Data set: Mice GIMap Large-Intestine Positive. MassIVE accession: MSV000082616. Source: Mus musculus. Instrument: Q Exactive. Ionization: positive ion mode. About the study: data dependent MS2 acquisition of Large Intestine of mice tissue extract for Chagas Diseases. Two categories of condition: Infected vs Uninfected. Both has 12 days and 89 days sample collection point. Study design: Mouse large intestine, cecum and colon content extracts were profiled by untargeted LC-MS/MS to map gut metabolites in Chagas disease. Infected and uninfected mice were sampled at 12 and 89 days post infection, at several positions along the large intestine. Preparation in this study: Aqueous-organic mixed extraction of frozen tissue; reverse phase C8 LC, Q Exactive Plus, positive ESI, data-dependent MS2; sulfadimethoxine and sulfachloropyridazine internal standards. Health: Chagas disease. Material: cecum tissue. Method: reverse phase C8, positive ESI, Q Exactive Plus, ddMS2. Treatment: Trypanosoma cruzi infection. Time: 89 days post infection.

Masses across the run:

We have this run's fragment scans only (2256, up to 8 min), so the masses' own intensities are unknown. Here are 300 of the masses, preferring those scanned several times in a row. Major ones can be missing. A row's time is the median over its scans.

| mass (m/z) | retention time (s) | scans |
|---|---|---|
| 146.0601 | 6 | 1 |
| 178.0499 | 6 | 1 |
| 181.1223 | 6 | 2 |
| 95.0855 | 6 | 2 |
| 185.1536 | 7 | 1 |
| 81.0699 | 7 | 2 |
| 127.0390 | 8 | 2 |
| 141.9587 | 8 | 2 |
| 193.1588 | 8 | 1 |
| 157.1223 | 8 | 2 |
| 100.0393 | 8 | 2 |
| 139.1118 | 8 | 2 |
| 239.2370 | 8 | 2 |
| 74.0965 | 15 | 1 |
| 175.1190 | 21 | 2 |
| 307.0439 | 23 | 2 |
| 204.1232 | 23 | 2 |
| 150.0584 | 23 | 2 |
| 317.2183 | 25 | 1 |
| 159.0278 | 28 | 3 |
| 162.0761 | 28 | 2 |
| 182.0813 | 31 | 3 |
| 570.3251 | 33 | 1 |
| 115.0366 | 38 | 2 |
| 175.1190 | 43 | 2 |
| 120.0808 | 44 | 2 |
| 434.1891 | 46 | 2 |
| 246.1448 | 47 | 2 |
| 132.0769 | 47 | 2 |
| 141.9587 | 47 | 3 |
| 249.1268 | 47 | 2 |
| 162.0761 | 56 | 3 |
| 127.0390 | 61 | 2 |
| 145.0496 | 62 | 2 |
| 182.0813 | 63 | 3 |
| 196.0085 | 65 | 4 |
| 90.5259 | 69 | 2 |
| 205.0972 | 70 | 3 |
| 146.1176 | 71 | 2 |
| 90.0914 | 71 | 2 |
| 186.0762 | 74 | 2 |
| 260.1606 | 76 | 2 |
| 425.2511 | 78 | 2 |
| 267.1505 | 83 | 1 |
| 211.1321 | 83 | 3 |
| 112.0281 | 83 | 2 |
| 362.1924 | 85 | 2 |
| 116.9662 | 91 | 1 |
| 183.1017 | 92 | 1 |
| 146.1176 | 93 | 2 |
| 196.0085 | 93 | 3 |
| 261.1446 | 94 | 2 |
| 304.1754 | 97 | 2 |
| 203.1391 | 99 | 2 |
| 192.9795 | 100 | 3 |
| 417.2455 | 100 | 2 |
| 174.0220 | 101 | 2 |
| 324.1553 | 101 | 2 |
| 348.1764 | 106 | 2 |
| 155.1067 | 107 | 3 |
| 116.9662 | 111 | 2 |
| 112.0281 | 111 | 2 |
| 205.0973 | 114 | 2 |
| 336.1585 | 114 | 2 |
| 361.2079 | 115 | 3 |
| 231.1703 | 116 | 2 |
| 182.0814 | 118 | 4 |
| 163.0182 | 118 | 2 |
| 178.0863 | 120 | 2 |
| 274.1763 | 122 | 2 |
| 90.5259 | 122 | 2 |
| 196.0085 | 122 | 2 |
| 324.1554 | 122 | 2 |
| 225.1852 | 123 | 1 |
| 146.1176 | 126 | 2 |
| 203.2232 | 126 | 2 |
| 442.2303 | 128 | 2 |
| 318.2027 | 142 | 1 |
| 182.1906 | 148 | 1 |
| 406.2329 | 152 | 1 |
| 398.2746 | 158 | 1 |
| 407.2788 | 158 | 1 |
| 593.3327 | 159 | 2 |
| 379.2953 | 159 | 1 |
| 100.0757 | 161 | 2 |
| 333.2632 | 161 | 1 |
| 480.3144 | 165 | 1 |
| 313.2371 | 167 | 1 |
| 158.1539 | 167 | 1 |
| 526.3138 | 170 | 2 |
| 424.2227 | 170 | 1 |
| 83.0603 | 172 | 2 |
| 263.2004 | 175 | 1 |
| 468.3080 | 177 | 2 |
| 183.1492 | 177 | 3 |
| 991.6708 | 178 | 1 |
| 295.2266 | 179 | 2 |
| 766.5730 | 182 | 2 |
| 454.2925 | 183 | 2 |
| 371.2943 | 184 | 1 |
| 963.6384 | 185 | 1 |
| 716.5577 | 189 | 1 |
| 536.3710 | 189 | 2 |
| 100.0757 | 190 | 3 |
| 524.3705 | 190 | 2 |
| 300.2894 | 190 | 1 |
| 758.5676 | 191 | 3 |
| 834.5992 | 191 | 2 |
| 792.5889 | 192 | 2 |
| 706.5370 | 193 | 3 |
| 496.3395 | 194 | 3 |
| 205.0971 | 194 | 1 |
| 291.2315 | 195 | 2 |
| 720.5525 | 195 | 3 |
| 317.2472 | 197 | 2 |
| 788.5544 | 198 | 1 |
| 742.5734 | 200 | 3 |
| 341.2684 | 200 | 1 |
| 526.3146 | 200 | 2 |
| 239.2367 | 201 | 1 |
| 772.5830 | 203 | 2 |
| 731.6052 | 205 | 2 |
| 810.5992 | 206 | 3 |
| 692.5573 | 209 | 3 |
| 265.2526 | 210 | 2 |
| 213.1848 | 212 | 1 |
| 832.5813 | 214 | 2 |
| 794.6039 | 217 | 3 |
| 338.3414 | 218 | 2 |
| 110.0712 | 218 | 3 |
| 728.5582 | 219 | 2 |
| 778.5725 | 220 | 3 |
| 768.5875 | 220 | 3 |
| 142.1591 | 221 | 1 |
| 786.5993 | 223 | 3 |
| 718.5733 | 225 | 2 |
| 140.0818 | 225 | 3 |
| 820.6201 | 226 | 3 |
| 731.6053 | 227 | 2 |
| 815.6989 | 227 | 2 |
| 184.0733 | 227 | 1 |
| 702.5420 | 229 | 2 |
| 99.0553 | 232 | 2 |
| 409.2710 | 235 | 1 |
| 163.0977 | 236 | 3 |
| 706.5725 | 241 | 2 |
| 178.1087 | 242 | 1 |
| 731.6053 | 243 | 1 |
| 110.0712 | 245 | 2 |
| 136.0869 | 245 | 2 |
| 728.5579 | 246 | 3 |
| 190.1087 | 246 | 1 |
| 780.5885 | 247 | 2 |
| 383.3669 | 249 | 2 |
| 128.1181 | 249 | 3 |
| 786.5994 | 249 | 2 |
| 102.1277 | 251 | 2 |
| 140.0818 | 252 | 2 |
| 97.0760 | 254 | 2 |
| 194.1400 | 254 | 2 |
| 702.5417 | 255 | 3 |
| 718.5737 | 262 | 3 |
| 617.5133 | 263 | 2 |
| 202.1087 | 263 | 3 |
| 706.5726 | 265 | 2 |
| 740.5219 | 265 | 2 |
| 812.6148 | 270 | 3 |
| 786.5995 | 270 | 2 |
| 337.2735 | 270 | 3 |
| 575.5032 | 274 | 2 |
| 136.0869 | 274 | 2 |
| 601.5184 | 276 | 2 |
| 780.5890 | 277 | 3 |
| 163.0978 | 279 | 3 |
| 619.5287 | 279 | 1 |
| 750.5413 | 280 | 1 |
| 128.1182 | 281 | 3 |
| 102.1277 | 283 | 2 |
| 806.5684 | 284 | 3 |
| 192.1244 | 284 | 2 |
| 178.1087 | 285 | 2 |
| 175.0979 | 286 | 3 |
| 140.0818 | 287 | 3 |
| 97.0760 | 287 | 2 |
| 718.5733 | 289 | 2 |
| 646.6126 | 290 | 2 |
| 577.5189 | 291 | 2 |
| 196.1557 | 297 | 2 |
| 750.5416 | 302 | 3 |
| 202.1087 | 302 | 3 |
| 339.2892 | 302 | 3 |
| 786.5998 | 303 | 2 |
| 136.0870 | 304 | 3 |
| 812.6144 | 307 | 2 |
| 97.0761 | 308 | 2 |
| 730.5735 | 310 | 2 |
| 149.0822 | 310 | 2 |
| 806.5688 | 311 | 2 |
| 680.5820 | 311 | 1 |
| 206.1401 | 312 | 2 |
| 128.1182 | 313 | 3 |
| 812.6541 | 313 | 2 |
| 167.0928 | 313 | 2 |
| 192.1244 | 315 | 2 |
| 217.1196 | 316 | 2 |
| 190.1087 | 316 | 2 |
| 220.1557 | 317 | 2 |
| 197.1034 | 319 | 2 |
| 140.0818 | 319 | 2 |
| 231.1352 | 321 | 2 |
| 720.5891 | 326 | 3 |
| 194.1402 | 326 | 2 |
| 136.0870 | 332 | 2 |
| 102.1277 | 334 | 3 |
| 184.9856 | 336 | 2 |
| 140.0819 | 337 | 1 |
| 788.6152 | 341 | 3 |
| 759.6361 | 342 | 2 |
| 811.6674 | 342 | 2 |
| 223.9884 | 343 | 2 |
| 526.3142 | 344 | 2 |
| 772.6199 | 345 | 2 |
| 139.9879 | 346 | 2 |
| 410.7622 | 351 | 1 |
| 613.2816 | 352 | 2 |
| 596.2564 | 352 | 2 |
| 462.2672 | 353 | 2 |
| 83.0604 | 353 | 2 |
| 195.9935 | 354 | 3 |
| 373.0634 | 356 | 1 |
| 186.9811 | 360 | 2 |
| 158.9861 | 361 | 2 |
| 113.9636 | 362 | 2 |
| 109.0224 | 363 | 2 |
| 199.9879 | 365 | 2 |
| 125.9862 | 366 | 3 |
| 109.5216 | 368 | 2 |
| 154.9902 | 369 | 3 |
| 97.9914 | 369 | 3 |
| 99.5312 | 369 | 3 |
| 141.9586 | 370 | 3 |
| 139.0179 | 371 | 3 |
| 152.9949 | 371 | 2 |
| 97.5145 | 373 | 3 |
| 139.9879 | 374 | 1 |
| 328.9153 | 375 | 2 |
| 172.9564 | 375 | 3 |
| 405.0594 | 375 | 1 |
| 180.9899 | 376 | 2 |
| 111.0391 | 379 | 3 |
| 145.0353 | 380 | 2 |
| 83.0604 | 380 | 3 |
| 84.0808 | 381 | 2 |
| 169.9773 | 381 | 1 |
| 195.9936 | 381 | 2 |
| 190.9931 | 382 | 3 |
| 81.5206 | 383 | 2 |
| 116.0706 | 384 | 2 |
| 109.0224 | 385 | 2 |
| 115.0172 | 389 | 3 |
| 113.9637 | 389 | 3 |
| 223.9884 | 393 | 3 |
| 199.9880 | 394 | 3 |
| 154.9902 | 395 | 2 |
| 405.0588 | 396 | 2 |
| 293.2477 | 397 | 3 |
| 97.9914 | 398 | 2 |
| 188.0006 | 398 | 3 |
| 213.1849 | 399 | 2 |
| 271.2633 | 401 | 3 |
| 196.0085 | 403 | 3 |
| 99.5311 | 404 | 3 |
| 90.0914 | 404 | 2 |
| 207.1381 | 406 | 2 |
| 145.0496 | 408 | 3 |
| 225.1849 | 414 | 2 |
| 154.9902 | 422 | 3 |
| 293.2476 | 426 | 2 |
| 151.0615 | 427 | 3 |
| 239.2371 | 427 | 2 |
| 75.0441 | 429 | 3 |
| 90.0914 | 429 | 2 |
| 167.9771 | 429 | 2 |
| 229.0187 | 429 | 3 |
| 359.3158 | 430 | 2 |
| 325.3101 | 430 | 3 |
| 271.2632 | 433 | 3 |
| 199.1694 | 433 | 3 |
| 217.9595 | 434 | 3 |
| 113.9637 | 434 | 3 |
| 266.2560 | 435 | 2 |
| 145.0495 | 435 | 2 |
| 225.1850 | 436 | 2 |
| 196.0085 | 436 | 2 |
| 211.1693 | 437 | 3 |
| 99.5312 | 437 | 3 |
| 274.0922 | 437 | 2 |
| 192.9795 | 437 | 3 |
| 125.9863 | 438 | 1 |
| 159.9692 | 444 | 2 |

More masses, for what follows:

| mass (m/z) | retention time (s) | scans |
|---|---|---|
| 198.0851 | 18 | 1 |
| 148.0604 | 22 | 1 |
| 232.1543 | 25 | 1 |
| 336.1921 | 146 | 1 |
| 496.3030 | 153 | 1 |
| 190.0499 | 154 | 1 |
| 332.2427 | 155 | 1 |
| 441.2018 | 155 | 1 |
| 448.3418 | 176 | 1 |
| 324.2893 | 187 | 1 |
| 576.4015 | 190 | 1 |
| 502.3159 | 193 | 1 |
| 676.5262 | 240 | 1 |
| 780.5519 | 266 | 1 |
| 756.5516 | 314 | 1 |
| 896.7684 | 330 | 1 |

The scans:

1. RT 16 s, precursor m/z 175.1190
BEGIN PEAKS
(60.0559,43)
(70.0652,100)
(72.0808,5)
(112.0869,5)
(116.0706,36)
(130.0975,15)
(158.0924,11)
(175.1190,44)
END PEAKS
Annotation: Putatively Arginine (C6H14N4O2, [M+H]+): N=C(N)NCCCC(N)C(=O)O A positional isomer or stereoisomer could give the same spectrum. Belongs to Carboxylic acids and derivatives.
Assigned peaks:
70.0652: C4H8N+
72.0808: C4H10N+
112.0869: C5H10N3+ (loss of CH5NO2)
116.0706: C5H10NO2+ from *CCCC(N)C(=O)O
130.0975: C5H12N3O+ (loss of CH3NO)
158.0924: C6H12N3O2+ (loss of NH3)
175.1190: C6H15N4O2+ (precursor)

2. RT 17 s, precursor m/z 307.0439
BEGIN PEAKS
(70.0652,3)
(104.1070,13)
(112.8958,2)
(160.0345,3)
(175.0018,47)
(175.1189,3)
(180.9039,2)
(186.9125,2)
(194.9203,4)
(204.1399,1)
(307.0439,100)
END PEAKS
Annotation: [M+K]+ of C10H12N4O5, probably Inosine, O=c1nc[nH]c2c1ncn2C1OC(CO)C(O)C1O. This ion alone may not settle the call.
Assigned peaks:
70.0652: C4H8N+
160.0345: C4H6N3O4+
175.0018: C5H4KN4O+
307.0439: C10H12KN4O5+ (precursor)

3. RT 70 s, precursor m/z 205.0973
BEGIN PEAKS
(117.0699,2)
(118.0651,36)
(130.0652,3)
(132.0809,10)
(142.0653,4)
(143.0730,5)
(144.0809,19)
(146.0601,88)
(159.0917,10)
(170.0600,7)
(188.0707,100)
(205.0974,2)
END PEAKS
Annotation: [M+H]+, C11H12N2O2, NC(Cc1c[nH]c2ccccc12)C(=O)O, Tryptophan [level 2]. Class: Organoheterocyclic compounds > Indoles and derivatives.
Assigned peaks:
117.0699: C9H9+ (loss of C2H4N2O2)
118.0651: C8H8N+ from *c1c[nH]c2ccccc12
130.0652: C9H8N+ indolylmethyl (quinolinium)
132.0809: C9H10N+ from *Cc1c[nH]c2ccccc12
142.0653: C10H8N+ (loss of CH5NO2)
144.0809: C10H10N+ (loss of CH3NO2)
146.0601: C9H8NO+ (loss of C2H5NO)
159.0917: C10H11N2+ tryptophan immonium
170.0600: C11H8NO+ (loss of H2O + NH3)
188.0707: C11H10NO2+ (loss of NH3)
205.0974: C11H13N2O2+ (precursor)

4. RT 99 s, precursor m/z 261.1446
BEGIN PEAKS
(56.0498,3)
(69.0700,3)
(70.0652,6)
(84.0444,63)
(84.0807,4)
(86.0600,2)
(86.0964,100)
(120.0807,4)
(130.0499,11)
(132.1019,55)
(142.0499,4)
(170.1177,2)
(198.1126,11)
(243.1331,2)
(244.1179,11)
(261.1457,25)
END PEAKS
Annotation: [M+H]+, C11H20N2O5, CC(C)CC(N=C(O)CCC(N)C(=O)O)C(=O)O, gamma-Glutamylleucine [level 2] No standard was run, so an isomer is possible. Compound class: Organic acids and derivatives > Carboxylic acids and derivatives.
Assigned peaks:
56.0498: C3H6N+
84.0444: C4H6NO+
86.0600: C4H8NO+
86.0964: C5H12N+
130.0499: C5H8NO3+
132.1019: C6H14NO2+
142.0499: C6H8NO3+
170.1177: C9H16NO2+ (loss of C2H5NO3)
198.1126: C10H16NO3+ (loss of CH5NO2)
243.1331: C11H19N2O4+ (loss of H2O)
244.1179: C11H18NO5+ (loss of NH3)
261.1457: C11H21N2O5+ (precursor)

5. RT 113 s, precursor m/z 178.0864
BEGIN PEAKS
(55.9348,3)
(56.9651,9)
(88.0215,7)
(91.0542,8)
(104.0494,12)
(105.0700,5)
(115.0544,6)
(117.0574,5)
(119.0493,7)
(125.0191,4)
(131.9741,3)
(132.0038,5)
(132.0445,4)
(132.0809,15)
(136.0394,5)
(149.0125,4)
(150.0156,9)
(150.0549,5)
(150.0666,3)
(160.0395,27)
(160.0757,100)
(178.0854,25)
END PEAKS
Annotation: [M+H]+ of C10H11NO2, probably 5-Hydroxytryptophol, OCCc1c[nH]c2ccc(O)cc12. Likely class: Indoles and derivatives.
Candidates for C10H11NO2 [M+H]+, with the chance of each:
5-Hydroxytryptophol, OCCc1c[nH]c2ccc(O)cc12 85%
none of these 15%
Assigned peaks:
91.0542: C7H7+ (loss of C3H5NO2)
104.0494: C7H6N+ (loss of C3H6O2)
105.0700: C8H9+ (loss of C2H3NO2)
115.0544: C9H7+ (loss of CH5NO2)
119.0493: C8H7O+ (loss of C2H5NO)
132.0445: C8H6NO+ (loss of C2H6O)
132.0809: C9H10N+ (loss of CH2O2)
136.0394: C7H6NO2+ (loss of C3H6)
150.0549: C8H8NO2+ (loss of C2H4)
160.0757: C10H10NO+ (loss of H2O)
178.0854: C10H12NO2+ (precursor)

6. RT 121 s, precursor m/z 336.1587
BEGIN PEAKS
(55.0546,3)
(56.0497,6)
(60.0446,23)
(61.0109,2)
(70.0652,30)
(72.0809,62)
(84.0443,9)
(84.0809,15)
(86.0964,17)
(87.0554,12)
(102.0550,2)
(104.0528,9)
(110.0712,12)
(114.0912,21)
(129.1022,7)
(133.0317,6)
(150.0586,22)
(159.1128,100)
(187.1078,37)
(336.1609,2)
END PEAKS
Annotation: [M+H]+ of C13H25N3O5S; a weak lead is Ser-Val-Met, CSCCC(NC(=O)C(NC(=O)C(N)CO)C(C)C)C(=O)O or something close to it. Likely class: Carboxylic acids and derivatives.
Assigned peaks:
56.0497: C3H6N+
60.0446: C2H6NO+
70.0652: C4H8N+
72.0809: C4H10N+
84.0443: C4H6NO+
84.0809: C5H10N+
86.0964: C5H12N+
87.0554: C3H7N2O+
104.0528: C4H10NS+
110.0712: C5H8N3+
114.0912: C6H12NO+
129.1022: C6H13N2O+
133.0317: C5H9O2S+
150.0586: C5H12NO2S+
159.1128: C7H15N2O2+
187.1078: C8H15N2O3+
336.1609: C13H26N3O5S+ (precursor)

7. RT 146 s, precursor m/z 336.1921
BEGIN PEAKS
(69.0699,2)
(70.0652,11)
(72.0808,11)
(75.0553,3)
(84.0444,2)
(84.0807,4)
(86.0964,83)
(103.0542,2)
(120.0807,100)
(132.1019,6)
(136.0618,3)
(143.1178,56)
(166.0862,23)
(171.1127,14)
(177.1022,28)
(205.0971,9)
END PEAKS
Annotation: [M+H]+ of C17H25N3O4; a weak lead is Gly-Leu-Phe, CC(C)CC(NC(=O)CN)C(=O)NC(Cc1ccccc1)C(=O)O or something close to it.
Candidates for C17H25N3O4 [M+H]+, with the chance of each:
Gly-Leu-Phe, CC(C)CC(NC(=O)CN)C(=O)NC(Cc1ccccc1)C(=O)O 29%
Gly-Phe-Leu, CC(C)CC(NC(=O)C(Cc1ccccc1)NC(=O)CN)C(=O)O 5%
Gly-Phe-Ile, CCC(C)C(NC(=O)C(Cc1ccccc1)NC(=O)CN)C(=O)O 5%
Gly-Ile-Phe, CCC(C)C(NC(=O)CN)C(=O)NC(Cc1ccccc1)C(=O)O 5%
none of these 56%
Assigned peaks:
70.0652: C4H8N+
72.0808: C4H10N+
84.0807: C5H10N+
86.0964: C5H12N+
120.0807: C8H10N+
132.1019: C6H14NO2+
143.1178: C7H15N2O+
166.0862: C9H12NO2+
171.1127: C8H15N2O2+
177.1022: C10H13N2O+
205.0971: C11H13N2O2+

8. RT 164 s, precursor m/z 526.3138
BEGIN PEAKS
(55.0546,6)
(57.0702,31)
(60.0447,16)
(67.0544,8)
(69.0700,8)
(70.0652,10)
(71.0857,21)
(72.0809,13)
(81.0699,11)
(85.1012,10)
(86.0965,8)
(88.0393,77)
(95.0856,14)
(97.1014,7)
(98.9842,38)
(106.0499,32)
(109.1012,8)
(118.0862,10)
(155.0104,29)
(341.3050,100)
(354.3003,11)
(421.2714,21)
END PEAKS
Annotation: A weak lead: LPS 18:0, C24H48NO9P, [M+H]+.
Assigned peaks:
55.0546: C4H7+
57.0702: C4H9+
60.0447: C2H6NO+
67.0544: C5H7+
69.0700: C5H9+
70.0652: C4H8N+
71.0857: C5H11+
72.0809: C4H10N+
81.0699: C6H9+
85.1012: C6H13+
86.0965: C5H12N+
88.0393: C3H6NO2+
95.0856: C7H11+
97.1014: C7H13+
98.9842: H4O4P+
106.0499: C3H8NO3+
109.1012: C8H13+
118.0862: C5H12NO2+
155.0104: C3H8O5P+
341.3050: C21H41O3+
354.3003: C21H40NO3+
421.2714: C21H42O6P+

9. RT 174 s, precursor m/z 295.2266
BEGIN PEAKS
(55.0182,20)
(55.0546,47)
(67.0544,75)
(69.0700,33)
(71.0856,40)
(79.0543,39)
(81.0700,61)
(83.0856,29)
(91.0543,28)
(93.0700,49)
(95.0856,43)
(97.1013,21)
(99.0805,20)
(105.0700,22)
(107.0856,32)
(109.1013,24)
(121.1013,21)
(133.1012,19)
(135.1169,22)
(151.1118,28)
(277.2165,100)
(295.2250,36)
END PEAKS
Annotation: [M+H]+ of FA 18:3;O, C18H30O3; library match, given at the level the spectrum supports. Only the carbons, unsaturation and extra oxygens of the chain are known. Class: fatty acid.
Assigned peaks:
55.0546: C4H7+
67.0544: C5H7+
69.0700: C5H9+
71.0856: C5H11+
79.0543: C6H7+
81.0700: C6H9+
83.0856: C6H11+
91.0543: C7H7+
93.0700: C7H9+
95.0856: C7H11+
97.1013: C7H13+
99.0805: C6H11O+
105.0700: C8H9+
107.0856: C8H11+
109.1013: C8H13+
121.1013: C9H13+
133.1012: C10H13+
135.1169: C10H15+
151.1118: C10H15O+
277.2165: C18H29O2+ (loss of H2O)
295.2250: C18H31O3+ (precursor)

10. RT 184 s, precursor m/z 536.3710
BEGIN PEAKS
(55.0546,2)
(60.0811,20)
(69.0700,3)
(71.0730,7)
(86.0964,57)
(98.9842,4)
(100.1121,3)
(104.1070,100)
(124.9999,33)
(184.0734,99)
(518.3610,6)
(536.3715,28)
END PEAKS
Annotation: LPC 19:1, C27H54NO7P, [M+H]+; lysophosphatidylcholine by its class-specific fragments. Double-bond position and branching are not determined.
Assigned peaks:
60.0811: C3H10N+
86.0964: C5H12N+
104.1070: C5H14NO+
124.9999: C2H6O4P+
184.0734: C5H15NO4P+
518.3610: C27H53NO6P+ (loss of H2O)
536.3715: C27H55NO7P+ (precursor)

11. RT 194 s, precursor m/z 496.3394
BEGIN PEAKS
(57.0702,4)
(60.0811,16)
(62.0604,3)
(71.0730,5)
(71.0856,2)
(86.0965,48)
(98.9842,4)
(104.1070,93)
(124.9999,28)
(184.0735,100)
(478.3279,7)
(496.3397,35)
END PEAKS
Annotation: lysophosphatidylcholine; LPC 16:0; C24H50NO7P; [M+H]+. Branching and the place of the chain on the backbone are not determined.
Assigned peaks:
57.0702: C4H9+
60.0811: C3H10N+
86.0965: C5H12N+
98.9842: H4O4P+
104.1070: C5H14NO+
124.9999: C2H6O4P+
184.0735: C5H15NO4P+
478.3279: C24H49NO6P+ (loss of H2O)
496.3397: C24H51NO7P+ (precursor)

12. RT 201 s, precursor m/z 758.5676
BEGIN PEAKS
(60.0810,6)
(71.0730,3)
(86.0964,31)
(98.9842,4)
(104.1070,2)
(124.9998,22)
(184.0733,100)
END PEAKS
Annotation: [M+H]+ of PC 34:2, C42H80NO8P (rule-based lipid annotation). Sum composition; the individual chains are not resolved.
Assigned peaks:
60.0810: C3H10N+
86.0964: C5H12N+
98.9842: H4O4P+
124.9998: C2H6O4P+
184.0733: C5H15NO4P+

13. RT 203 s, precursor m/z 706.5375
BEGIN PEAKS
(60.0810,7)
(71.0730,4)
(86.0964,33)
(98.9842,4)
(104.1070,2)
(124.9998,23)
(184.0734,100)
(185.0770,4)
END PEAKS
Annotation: Lipid: PC 30:0 (C38H76NO8P, [M+H]+).
Assigned peaks:
60.0810: C3H10N+
86.0964: C5H12N+
124.9998: C2H6O4P+
184.0734: C5H15NO4P+

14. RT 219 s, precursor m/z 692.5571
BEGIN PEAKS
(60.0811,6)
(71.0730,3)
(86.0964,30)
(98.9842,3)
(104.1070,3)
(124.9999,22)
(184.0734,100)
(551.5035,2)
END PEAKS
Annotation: ether phosphatidylcholine; PC O-30:0; C38H78NO7P; [M+H]+.
Assigned peaks:
60.0811: C3H10N+
86.0964: C5H12N+
124.9999: C2H6O4P+
184.0734: C5H15NO4P+

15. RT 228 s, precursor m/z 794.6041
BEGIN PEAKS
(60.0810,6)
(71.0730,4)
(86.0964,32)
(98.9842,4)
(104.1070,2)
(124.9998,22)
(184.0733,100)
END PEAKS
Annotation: ether phosphatidylcholine; PC O-38:5; C46H84NO7P; [M+H]+.
Assigned peaks:
60.0810: C3H10N+
86.0964: C5H12N+
98.9842: H4O4P+
124.9998: C2H6O4P+
184.0733: C5H15NO4P+

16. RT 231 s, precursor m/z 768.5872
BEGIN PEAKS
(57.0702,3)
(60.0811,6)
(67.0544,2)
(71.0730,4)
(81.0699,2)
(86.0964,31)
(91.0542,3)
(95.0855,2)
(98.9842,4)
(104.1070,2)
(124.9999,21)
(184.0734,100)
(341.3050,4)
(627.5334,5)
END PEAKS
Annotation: Lipid: PC O-36:4 (C44H82NO7P, [M+H]+). Sum composition; the individual chains are not resolved.
Assigned peaks:
60.0811: C3H10N+
86.0964: C5H12N+
98.9842: H4O4P+
124.9999: C2H6O4P+
184.0734: C5H15NO4P+
627.5334: C41H71O4+

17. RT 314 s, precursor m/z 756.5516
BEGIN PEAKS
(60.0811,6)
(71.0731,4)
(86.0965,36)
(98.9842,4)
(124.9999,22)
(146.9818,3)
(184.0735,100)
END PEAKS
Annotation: [M+H]+ of PC 34:3, C42H78NO8P.
Assigned peaks:
60.0811: C3H10N+
86.0965: C5H12N+
124.9999: C2H6O4P+
184.0735: C5H15NO4P+

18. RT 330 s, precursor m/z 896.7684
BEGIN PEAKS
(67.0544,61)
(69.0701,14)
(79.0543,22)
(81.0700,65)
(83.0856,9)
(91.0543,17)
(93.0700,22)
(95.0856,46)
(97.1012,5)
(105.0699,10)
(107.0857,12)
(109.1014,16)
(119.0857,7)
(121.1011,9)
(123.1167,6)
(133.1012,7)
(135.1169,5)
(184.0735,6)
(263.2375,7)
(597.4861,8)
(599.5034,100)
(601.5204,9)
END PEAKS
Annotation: Lipid: TG 54:6 (C57H98O6, [M+NH4]+). Sum composition; the individual chains are not resolved.
Assigned peaks:
67.0544: C5H7+
69.0701: C5H9+
79.0543: C6H7+
81.0700: C6H9+
83.0856: C6H11+
91.0543: C7H7+
93.0700: C7H9+
95.0856: C7H11+
97.1012: C7H13+
105.0699: C8H9+
107.0857: C8H11+
109.1014: C8H13+
119.0857: C9H11+
121.1011: C9H13+
123.1167: C9H15+
133.1012: C10H13+
135.1169: C10H15+
263.2375: C18H31O+
597.4861: C39H65O4+
599.5034: C39H67O4+
601.5204: C39H69O4+

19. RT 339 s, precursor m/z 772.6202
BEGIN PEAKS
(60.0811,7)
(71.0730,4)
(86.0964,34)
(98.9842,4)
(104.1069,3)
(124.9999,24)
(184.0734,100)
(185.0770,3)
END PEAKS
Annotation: Level 3: PC O-36:2 | C44H86NO7P | [M+H]+. Only the total of carbons and double bonds is known.
Assigned peaks:
60.0811: C3H10N+
86.0964: C5H12N+
98.9842: H4O4P+
124.9999: C2H6O4P+
184.0734: C5H15NO4P+

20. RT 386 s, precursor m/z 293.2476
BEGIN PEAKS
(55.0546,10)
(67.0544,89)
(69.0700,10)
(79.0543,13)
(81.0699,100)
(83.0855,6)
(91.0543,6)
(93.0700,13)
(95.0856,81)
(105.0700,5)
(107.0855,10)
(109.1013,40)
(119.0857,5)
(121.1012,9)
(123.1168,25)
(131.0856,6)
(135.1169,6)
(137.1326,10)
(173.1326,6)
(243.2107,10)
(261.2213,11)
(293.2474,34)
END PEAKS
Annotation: A weak lead: FA 18:3 methyl ester, C19H32O2, [M+H]+.
Assigned peaks:
55.0546: C4H7+
67.0544: C5H7+
69.0700: C5H9+
79.0543: C6H7+
81.0699: C6H9+
83.0855: C6H11+
91.0543: C7H7+
93.0700: C7H9+
95.0856: C7H11+
105.0700: C8H9+
107.0855: C8H11+
109.1013: C8H13+
119.0857: C9H11+
121.1012: C9H13+
123.1168: C9H15+
131.0856: C10H11+
135.1169: C10H15+
137.1326: C10H17+
243.2107: C18H27+
261.2213: C18H29O+ (loss of CH4O)
293.2474: C19H33O2+ (precursor)

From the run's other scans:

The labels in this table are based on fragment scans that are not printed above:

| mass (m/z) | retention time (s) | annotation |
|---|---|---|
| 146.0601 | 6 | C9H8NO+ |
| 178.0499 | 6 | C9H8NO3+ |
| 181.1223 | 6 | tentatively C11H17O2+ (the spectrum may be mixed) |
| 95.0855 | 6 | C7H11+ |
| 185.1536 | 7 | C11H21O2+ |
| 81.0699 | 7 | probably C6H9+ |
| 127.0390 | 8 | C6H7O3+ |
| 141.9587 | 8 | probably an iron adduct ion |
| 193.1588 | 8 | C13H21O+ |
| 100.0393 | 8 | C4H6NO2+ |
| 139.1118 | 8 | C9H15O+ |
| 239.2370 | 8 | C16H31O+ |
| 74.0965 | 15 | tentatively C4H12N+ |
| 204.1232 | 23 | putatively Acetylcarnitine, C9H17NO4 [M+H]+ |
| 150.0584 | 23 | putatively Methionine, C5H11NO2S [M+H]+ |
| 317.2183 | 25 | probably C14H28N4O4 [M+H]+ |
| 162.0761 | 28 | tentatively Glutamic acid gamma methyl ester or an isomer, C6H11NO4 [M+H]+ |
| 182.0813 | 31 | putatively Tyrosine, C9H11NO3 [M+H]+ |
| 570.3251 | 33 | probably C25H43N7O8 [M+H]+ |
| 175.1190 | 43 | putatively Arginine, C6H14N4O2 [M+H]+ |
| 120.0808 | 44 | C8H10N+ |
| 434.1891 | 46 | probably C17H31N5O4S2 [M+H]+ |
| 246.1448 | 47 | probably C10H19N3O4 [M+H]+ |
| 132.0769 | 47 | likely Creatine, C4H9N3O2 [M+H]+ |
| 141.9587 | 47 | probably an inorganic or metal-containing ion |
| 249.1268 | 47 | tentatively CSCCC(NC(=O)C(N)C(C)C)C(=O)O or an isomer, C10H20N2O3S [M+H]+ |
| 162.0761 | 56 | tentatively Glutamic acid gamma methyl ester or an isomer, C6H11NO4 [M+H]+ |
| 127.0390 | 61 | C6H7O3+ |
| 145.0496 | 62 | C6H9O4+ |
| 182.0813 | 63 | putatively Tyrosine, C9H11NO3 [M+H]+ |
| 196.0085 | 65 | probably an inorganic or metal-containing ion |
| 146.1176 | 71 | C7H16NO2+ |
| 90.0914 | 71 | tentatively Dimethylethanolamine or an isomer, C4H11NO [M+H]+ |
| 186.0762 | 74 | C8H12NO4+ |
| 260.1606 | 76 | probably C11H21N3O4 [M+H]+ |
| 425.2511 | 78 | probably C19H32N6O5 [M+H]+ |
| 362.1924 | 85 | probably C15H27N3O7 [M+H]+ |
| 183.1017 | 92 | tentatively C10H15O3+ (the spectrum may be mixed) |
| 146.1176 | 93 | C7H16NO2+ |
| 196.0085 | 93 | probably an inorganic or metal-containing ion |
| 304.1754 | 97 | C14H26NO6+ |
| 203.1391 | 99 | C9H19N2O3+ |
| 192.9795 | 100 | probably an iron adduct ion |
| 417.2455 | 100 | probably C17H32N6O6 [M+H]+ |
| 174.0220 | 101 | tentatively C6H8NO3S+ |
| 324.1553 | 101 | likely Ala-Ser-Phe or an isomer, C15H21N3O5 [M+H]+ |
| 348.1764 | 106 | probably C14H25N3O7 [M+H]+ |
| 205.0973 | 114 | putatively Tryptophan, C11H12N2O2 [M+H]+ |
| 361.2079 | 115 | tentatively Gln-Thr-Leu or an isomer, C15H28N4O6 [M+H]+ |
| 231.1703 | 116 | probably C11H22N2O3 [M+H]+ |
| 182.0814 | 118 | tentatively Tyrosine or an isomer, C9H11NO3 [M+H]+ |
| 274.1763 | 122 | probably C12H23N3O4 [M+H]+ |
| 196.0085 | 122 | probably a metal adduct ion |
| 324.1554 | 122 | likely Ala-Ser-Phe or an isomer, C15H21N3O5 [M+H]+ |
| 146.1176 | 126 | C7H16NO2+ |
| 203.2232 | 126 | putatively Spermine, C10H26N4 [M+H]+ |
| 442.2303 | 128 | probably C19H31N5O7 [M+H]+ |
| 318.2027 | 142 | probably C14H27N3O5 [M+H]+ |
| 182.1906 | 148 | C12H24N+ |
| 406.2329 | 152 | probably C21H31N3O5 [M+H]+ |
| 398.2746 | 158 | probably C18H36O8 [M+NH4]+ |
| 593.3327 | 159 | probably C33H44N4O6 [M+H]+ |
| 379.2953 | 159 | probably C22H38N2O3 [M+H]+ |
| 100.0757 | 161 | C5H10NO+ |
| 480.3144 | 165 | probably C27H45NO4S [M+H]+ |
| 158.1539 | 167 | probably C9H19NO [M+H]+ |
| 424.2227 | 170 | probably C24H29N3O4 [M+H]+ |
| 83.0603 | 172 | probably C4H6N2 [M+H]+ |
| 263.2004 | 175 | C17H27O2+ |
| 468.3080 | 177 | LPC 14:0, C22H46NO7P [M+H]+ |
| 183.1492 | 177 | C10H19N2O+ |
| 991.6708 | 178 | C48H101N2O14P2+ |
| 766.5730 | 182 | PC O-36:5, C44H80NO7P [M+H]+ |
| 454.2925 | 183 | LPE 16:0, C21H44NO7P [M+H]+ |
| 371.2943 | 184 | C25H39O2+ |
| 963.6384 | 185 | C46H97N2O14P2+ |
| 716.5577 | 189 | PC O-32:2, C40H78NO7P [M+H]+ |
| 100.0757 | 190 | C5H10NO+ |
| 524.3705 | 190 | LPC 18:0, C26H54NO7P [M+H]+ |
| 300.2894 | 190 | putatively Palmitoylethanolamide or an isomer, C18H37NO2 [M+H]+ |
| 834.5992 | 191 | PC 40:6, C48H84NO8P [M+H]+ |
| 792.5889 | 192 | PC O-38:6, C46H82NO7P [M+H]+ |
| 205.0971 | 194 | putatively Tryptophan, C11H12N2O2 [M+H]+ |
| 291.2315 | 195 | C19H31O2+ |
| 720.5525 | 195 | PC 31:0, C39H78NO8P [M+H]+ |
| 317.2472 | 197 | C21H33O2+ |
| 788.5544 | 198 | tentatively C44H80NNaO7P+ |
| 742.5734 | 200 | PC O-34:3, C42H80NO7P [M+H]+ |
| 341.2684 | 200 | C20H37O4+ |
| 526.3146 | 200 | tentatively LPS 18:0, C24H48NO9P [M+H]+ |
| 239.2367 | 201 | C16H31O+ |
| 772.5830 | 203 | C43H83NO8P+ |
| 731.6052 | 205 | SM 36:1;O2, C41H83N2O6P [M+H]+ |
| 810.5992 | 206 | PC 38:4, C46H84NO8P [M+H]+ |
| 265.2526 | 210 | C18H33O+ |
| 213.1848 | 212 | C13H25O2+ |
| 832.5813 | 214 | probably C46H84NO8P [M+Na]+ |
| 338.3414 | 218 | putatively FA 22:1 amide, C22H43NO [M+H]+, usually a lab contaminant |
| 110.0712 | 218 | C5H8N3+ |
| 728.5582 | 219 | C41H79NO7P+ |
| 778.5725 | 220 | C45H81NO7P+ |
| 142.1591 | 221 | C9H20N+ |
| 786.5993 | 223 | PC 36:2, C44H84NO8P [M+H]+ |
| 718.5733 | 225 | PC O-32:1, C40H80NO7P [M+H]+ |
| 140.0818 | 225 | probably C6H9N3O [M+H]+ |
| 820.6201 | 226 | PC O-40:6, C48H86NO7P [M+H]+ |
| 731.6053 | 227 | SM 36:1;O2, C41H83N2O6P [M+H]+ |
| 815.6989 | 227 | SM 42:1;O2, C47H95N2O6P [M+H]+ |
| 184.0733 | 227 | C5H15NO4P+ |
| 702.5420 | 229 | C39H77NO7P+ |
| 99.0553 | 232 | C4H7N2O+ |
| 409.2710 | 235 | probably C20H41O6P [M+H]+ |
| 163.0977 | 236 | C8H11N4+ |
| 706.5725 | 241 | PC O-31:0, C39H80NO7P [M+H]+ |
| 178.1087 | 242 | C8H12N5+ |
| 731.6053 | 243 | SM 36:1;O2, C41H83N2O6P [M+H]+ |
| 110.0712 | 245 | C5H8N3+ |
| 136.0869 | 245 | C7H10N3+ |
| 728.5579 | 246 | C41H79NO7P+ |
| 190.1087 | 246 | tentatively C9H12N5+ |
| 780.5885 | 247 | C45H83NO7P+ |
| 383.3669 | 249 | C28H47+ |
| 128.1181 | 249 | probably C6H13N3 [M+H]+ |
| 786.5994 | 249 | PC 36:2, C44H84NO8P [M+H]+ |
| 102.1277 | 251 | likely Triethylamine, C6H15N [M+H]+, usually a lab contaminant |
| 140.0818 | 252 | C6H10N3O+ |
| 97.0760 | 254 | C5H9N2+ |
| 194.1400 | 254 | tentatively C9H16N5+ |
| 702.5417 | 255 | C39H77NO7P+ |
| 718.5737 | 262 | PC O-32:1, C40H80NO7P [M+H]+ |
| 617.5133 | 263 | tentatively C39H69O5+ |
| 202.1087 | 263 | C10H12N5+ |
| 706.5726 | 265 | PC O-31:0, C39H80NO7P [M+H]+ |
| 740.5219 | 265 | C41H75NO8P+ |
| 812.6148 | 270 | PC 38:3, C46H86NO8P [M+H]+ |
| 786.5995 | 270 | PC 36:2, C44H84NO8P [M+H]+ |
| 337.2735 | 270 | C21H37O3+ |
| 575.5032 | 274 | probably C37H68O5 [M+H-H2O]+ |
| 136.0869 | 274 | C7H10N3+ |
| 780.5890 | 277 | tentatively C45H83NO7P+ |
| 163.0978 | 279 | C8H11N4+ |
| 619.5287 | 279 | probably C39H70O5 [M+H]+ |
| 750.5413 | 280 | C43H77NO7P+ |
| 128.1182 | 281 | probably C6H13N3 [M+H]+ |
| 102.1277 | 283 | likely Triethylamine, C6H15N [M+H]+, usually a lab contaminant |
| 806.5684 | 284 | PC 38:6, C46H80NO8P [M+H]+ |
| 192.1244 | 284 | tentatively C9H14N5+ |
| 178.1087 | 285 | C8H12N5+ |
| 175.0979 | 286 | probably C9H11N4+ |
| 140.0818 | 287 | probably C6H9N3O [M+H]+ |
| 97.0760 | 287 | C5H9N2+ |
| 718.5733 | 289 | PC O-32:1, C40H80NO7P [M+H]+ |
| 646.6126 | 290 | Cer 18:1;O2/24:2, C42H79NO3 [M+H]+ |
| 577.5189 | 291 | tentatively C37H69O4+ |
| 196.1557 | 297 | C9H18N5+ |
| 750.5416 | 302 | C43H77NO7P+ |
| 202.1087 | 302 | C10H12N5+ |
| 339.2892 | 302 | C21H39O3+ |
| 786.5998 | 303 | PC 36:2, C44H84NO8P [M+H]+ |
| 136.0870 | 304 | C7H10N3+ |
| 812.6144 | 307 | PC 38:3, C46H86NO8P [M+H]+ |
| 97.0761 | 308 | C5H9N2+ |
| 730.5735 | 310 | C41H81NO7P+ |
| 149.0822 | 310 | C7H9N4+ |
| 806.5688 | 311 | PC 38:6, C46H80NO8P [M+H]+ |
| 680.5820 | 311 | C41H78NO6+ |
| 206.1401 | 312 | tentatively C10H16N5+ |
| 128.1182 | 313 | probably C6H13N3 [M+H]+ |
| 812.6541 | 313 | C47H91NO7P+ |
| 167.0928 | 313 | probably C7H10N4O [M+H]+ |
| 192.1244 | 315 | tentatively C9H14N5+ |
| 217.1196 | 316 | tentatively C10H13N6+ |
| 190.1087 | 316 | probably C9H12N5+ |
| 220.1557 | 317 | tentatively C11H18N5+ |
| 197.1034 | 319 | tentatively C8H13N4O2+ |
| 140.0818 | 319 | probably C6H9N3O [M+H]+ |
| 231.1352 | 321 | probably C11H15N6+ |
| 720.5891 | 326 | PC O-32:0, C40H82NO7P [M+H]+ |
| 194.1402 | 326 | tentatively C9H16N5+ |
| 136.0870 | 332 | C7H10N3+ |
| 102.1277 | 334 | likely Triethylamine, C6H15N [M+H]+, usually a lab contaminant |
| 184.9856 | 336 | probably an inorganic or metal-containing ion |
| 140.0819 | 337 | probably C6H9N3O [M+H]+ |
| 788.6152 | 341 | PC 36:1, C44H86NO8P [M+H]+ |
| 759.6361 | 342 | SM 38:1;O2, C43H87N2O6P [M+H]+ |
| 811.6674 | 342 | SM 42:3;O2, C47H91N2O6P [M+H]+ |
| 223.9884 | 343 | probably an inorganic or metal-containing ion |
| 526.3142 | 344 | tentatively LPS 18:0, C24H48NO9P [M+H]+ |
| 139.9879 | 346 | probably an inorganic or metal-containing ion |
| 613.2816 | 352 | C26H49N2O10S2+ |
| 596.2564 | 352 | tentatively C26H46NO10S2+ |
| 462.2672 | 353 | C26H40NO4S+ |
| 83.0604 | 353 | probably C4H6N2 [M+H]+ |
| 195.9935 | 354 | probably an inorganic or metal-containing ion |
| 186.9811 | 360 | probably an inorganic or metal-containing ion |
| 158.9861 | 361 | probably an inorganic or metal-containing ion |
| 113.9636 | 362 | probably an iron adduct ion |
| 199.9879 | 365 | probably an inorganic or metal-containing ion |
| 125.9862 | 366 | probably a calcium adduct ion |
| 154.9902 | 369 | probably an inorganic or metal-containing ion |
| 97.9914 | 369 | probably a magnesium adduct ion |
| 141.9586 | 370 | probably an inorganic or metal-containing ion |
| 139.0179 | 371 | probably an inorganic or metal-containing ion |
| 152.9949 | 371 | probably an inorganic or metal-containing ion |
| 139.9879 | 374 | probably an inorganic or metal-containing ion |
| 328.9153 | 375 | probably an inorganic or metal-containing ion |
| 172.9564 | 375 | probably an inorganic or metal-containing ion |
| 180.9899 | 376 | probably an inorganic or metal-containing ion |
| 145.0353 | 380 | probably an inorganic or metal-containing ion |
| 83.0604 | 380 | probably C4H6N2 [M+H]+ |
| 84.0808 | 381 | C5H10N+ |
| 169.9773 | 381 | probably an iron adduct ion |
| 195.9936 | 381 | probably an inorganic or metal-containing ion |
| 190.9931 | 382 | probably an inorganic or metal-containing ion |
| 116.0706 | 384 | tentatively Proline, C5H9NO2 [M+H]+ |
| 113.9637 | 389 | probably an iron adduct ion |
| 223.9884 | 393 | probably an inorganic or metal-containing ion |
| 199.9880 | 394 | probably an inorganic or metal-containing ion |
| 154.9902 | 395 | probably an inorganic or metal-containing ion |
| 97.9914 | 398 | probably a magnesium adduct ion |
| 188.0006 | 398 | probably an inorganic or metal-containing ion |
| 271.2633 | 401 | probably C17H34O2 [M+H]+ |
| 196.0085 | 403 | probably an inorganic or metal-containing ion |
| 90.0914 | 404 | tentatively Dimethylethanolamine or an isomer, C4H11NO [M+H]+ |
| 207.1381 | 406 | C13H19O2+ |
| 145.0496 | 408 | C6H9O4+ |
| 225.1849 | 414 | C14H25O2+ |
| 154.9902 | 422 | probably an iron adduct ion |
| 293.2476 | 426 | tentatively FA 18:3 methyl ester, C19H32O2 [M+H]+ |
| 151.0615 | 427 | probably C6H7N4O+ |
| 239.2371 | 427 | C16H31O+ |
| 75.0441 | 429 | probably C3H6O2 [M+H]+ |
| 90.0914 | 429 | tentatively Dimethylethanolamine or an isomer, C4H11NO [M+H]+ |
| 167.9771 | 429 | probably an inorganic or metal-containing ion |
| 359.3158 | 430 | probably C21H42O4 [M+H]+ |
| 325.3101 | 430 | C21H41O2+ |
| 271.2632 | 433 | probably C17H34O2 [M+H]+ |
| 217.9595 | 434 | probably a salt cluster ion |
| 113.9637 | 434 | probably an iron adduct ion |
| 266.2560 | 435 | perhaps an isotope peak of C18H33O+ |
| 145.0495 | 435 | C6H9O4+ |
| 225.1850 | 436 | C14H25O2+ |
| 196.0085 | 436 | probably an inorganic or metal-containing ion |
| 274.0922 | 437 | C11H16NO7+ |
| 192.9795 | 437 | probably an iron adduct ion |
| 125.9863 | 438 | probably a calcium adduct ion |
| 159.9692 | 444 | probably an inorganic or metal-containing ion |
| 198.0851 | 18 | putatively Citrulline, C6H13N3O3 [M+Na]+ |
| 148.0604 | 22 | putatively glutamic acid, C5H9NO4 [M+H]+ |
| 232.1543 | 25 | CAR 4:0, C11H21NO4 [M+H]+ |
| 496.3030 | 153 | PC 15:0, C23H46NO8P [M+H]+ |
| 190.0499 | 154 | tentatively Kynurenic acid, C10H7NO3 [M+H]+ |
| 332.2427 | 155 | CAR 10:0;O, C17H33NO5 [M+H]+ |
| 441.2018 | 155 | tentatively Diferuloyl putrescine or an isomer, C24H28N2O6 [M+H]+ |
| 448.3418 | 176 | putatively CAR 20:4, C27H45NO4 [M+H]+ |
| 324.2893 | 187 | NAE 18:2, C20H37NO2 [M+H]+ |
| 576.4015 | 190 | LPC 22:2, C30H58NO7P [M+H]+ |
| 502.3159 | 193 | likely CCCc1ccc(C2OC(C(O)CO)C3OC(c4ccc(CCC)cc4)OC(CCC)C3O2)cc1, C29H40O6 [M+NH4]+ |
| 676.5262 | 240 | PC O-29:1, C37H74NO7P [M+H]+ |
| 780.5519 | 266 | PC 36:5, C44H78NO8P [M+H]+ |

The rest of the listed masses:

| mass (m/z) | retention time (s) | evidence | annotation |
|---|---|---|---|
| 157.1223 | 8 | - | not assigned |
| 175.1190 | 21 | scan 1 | putatively Arginine, C6H14N4O2 [M+H]+ |
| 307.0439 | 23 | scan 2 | likely Inosine, C10H12N4O5 [M+K]+ |
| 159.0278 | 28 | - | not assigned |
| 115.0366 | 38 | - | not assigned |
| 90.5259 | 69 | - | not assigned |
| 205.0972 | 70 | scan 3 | putatively Tryptophan, C11H12N2O2 [M+H]+ |
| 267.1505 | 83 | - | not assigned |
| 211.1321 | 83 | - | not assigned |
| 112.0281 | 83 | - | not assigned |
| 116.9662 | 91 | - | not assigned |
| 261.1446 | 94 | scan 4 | putatively gamma-Glutamylleucine or an isomer, C11H20N2O5 [M+H]+ |
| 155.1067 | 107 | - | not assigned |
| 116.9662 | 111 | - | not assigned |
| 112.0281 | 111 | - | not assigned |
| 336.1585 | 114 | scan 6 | tentatively Ser-Val-Met or an isomer, C13H25N3O5S [M+H]+ |
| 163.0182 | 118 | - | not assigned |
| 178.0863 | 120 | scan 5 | likely 5-Hydroxytryptophol, C10H11NO2 [M+H]+ |
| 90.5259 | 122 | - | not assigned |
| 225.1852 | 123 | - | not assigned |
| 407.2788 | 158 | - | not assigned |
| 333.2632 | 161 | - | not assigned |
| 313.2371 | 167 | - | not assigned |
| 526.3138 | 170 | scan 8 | tentatively LPS 18:0, C24H48NO9P [M+H]+ |
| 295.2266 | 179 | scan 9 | putatively FA 18:3;O, C18H30O3 [M+H]+ |
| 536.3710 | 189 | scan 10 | LPC 19:1, C27H54NO7P [M+H]+ |
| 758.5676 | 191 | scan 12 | PC 34:2, C42H80NO8P [M+H]+ |
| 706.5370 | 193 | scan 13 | PC 30:0, C38H76NO8P [M+H]+ |
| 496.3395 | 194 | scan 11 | LPC 16:0, C24H50NO7P [M+H]+ |
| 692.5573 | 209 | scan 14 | PC O-30:0, C38H78NO7P [M+H]+ |
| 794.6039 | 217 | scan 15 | PC O-38:5, C46H84NO7P [M+H]+ |
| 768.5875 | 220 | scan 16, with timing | PC O-36:4, C44H82NO7P [M+H]+, though it may just be [M+H-H2O]+ of the molecule that gives 786.5993 (PC 36:2) |
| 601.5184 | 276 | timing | probably [M+H-H2O]+ of the molecule that gives 619.5287 (C39H70O5) |
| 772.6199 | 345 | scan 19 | PC O-36:2, C44H86NO7P [M+H]+ |
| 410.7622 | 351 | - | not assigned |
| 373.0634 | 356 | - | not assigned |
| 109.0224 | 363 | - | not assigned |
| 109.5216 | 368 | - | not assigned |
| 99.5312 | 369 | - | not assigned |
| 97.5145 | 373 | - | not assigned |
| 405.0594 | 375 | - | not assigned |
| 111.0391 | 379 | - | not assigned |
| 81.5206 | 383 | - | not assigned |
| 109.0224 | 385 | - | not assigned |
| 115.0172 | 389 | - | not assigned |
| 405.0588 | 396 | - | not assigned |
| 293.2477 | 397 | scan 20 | tentatively FA 18:3 methyl ester, C19H32O2 [M+H]+ |
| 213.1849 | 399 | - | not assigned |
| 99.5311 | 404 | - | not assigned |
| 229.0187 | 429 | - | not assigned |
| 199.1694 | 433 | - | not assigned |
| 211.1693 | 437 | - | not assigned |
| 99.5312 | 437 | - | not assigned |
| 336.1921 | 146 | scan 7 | tentatively Gly-Leu-Phe or an isomer, C17H25N3O4 [M+H]+ |
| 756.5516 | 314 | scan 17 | PC 34:3, C42H78NO8P [M+H]+ |
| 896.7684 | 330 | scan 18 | TG 54:6, C57H98O6 [M+NH4]+ |

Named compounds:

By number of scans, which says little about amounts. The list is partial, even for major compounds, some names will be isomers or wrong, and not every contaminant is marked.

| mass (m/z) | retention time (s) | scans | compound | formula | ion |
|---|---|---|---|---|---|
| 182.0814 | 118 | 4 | tentatively Tyrosine or an isomer | C9H11NO3 | [M+H]+ |
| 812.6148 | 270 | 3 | PC 38:3 | C46H86NO8P | [M+H]+ |
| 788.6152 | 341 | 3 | PC 36:1 | C44H86NO8P | [M+H]+ |
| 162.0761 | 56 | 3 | tentatively Glutamic acid gamma methyl ester or an isomer | C6H11NO4 | [M+H]+ |
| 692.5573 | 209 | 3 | PC O-30:0 | C38H78NO7P | [M+H]+ |
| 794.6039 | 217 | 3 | PC O-38:5 | C46H84NO7P | [M+H]+ |
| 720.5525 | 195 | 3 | PC 31:0 | C39H78NO8P | [M+H]+ |
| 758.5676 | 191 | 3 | PC 34:2 | C42H80NO8P | [M+H]+ |
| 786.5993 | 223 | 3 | PC 36:2 | C44H84NO8P | [M+H]+ |
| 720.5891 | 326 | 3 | PC O-32:0 | C40H82NO7P | [M+H]+ |
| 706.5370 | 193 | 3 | PC 30:0 | C38H76NO8P | [M+H]+ |
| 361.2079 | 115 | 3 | tentatively Gln-Thr-Leu or an isomer | C15H28N4O6 | [M+H]+ |
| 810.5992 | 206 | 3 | PC 38:4 | C46H84NO8P | [M+H]+ |
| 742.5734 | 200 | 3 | PC O-34:3 | C42H80NO7P | [M+H]+ |
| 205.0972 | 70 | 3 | putatively Tryptophan | C11H12N2O2 | [M+H]+ |
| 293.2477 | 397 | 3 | tentatively FA 18:3 methyl ester | C19H32O2 | [M+H]+ |
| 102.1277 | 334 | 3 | likely Triethylamine, usually a lab contaminant | C6H15N | [M+H]+ |
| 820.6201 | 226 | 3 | PC O-40:6 | C48H86NO7P | [M+H]+ |
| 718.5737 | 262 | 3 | PC O-32:1 | C40H80NO7P | [M+H]+ |
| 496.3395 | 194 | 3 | LPC 16:0 | C24H50NO7P | [M+H]+ |
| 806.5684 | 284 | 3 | PC 38:6 | C46H80NO8P | [M+H]+ |
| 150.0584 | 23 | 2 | putatively Methionine | C5H11NO2S | [M+H]+ |
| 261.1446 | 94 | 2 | putatively gamma-Glutamylleucine or an isomer | C11H20N2O5 | [M+H]+ |
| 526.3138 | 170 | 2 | tentatively LPS 18:0 | C24H48NO9P | [M+H]+ |
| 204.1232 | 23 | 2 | putatively Acetylcarnitine | C9H17NO4 | [M+H]+ |
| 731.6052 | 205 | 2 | SM 36:1;O2 | C41H83N2O6P | [M+H]+ |
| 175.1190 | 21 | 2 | putatively Arginine | C6H14N4O2 | [M+H]+ |
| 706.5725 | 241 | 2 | PC O-31:0 | C39H80NO7P | [M+H]+ |
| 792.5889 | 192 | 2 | PC O-38:6 | C46H82NO7P | [M+H]+ |
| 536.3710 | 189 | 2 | LPC 19:1 | C27H54NO7P | [M+H]+ |
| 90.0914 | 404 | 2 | tentatively Dimethylethanolamine or an isomer | C4H11NO | [M+H]+ |
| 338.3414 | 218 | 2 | putatively FA 22:1 amide, usually a lab contaminant | C22H43NO | [M+H]+ |
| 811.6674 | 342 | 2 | SM 42:3;O2 | C47H91N2O6P | [M+H]+ |
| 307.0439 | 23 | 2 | likely Inosine | C10H12N4O5 | [M+K]+ |
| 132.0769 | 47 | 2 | likely Creatine | C4H9N3O2 | [M+H]+ |
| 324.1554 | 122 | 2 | likely Ala-Ser-Phe or an isomer | C15H21N3O5 | [M+H]+ |
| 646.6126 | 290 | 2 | Cer 18:1;O2/24:2 | C42H79NO3 | [M+H]+ |
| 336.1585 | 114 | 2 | tentatively Ser-Val-Met or an isomer | C13H25N3O5S | [M+H]+ |
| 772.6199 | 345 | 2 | PC O-36:2 | C44H86NO7P | [M+H]+ |
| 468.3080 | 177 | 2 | LPC 14:0 | C22H46NO7P | [M+H]+ |
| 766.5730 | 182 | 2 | PC O-36:5 | C44H80NO7P | [M+H]+ |
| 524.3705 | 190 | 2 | LPC 18:0 | C26H54NO7P | [M+H]+ |
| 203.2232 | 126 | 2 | putatively Spermine | C10H26N4 | [M+H]+ |
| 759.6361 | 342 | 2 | SM 38:1;O2 | C43H87N2O6P | [M+H]+ |
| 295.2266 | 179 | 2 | putatively FA 18:3;O | C18H30O3 | [M+H]+ |
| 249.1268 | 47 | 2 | tentatively CSCCC(NC(=O)C(N)C(C)C)C(=O)O or an isomer | C10H20N2O3S | [M+H]+ |
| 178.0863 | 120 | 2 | likely 5-Hydroxytryptophol | C10H11NO2 | [M+H]+ |
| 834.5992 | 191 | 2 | PC 40:6 | C48H84NO8P | [M+H]+ |
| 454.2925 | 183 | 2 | LPE 16:0 | C21H44NO7P | [M+H]+ |
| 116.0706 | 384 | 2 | tentatively Proline | C5H9NO2 | [M+H]+ |
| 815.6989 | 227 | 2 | SM 42:1;O2 | C47H95N2O6P | [M+H]+ |
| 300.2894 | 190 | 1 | putatively Palmitoylethanolamide or an isomer | C18H37NO2 | [M+H]+ |
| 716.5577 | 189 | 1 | PC O-32:2 | C40H78NO7P | [M+H]+ |
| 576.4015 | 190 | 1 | LPC 22:2 | C30H58NO7P | [M+H]+ |
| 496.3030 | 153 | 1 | PC 15:0 | C23H46NO8P | [M+H]+ |
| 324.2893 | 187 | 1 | NAE 18:2 | C20H37NO2 | [M+H]+ |
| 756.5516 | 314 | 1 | PC 34:3 | C42H78NO8P | [M+H]+ |
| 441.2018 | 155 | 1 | tentatively Diferuloyl putrescine or an isomer | C24H28N2O6 | [M+H]+ |
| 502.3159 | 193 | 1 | likely CCCc1ccc(C2OC(C(O)CO)C3OC(c4ccc(CCC)cc4)OC(CCC)C3O2)cc1 | C29H40O6 | [M+NH4]+ |
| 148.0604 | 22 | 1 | putatively glutamic acid | C5H9NO4 | [M+H]+ |
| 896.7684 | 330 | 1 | TG 54:6 | C57H98O6 | [M+NH4]+ |
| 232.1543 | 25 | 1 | CAR 4:0 | C11H21NO4 | [M+H]+ |
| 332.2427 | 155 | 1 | CAR 10:0;O | C17H33NO5 | [M+H]+ |
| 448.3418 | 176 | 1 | putatively CAR 20:4 | C27H45NO4 | [M+H]+ |
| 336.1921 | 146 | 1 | tentatively Gly-Leu-Phe or an isomer | C17H25N3O4 | [M+H]+ |
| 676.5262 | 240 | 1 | PC O-29:1 | C37H74NO7P | [M+H]+ |
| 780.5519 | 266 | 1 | PC 36:5 | C44H78NO8P | [M+H]+ |
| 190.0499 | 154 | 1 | tentatively Kynurenic acid | C10H7NO3 | [M+H]+ |
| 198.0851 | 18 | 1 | putatively Citrulline | C6H13N3O3 | [M+Na]+ |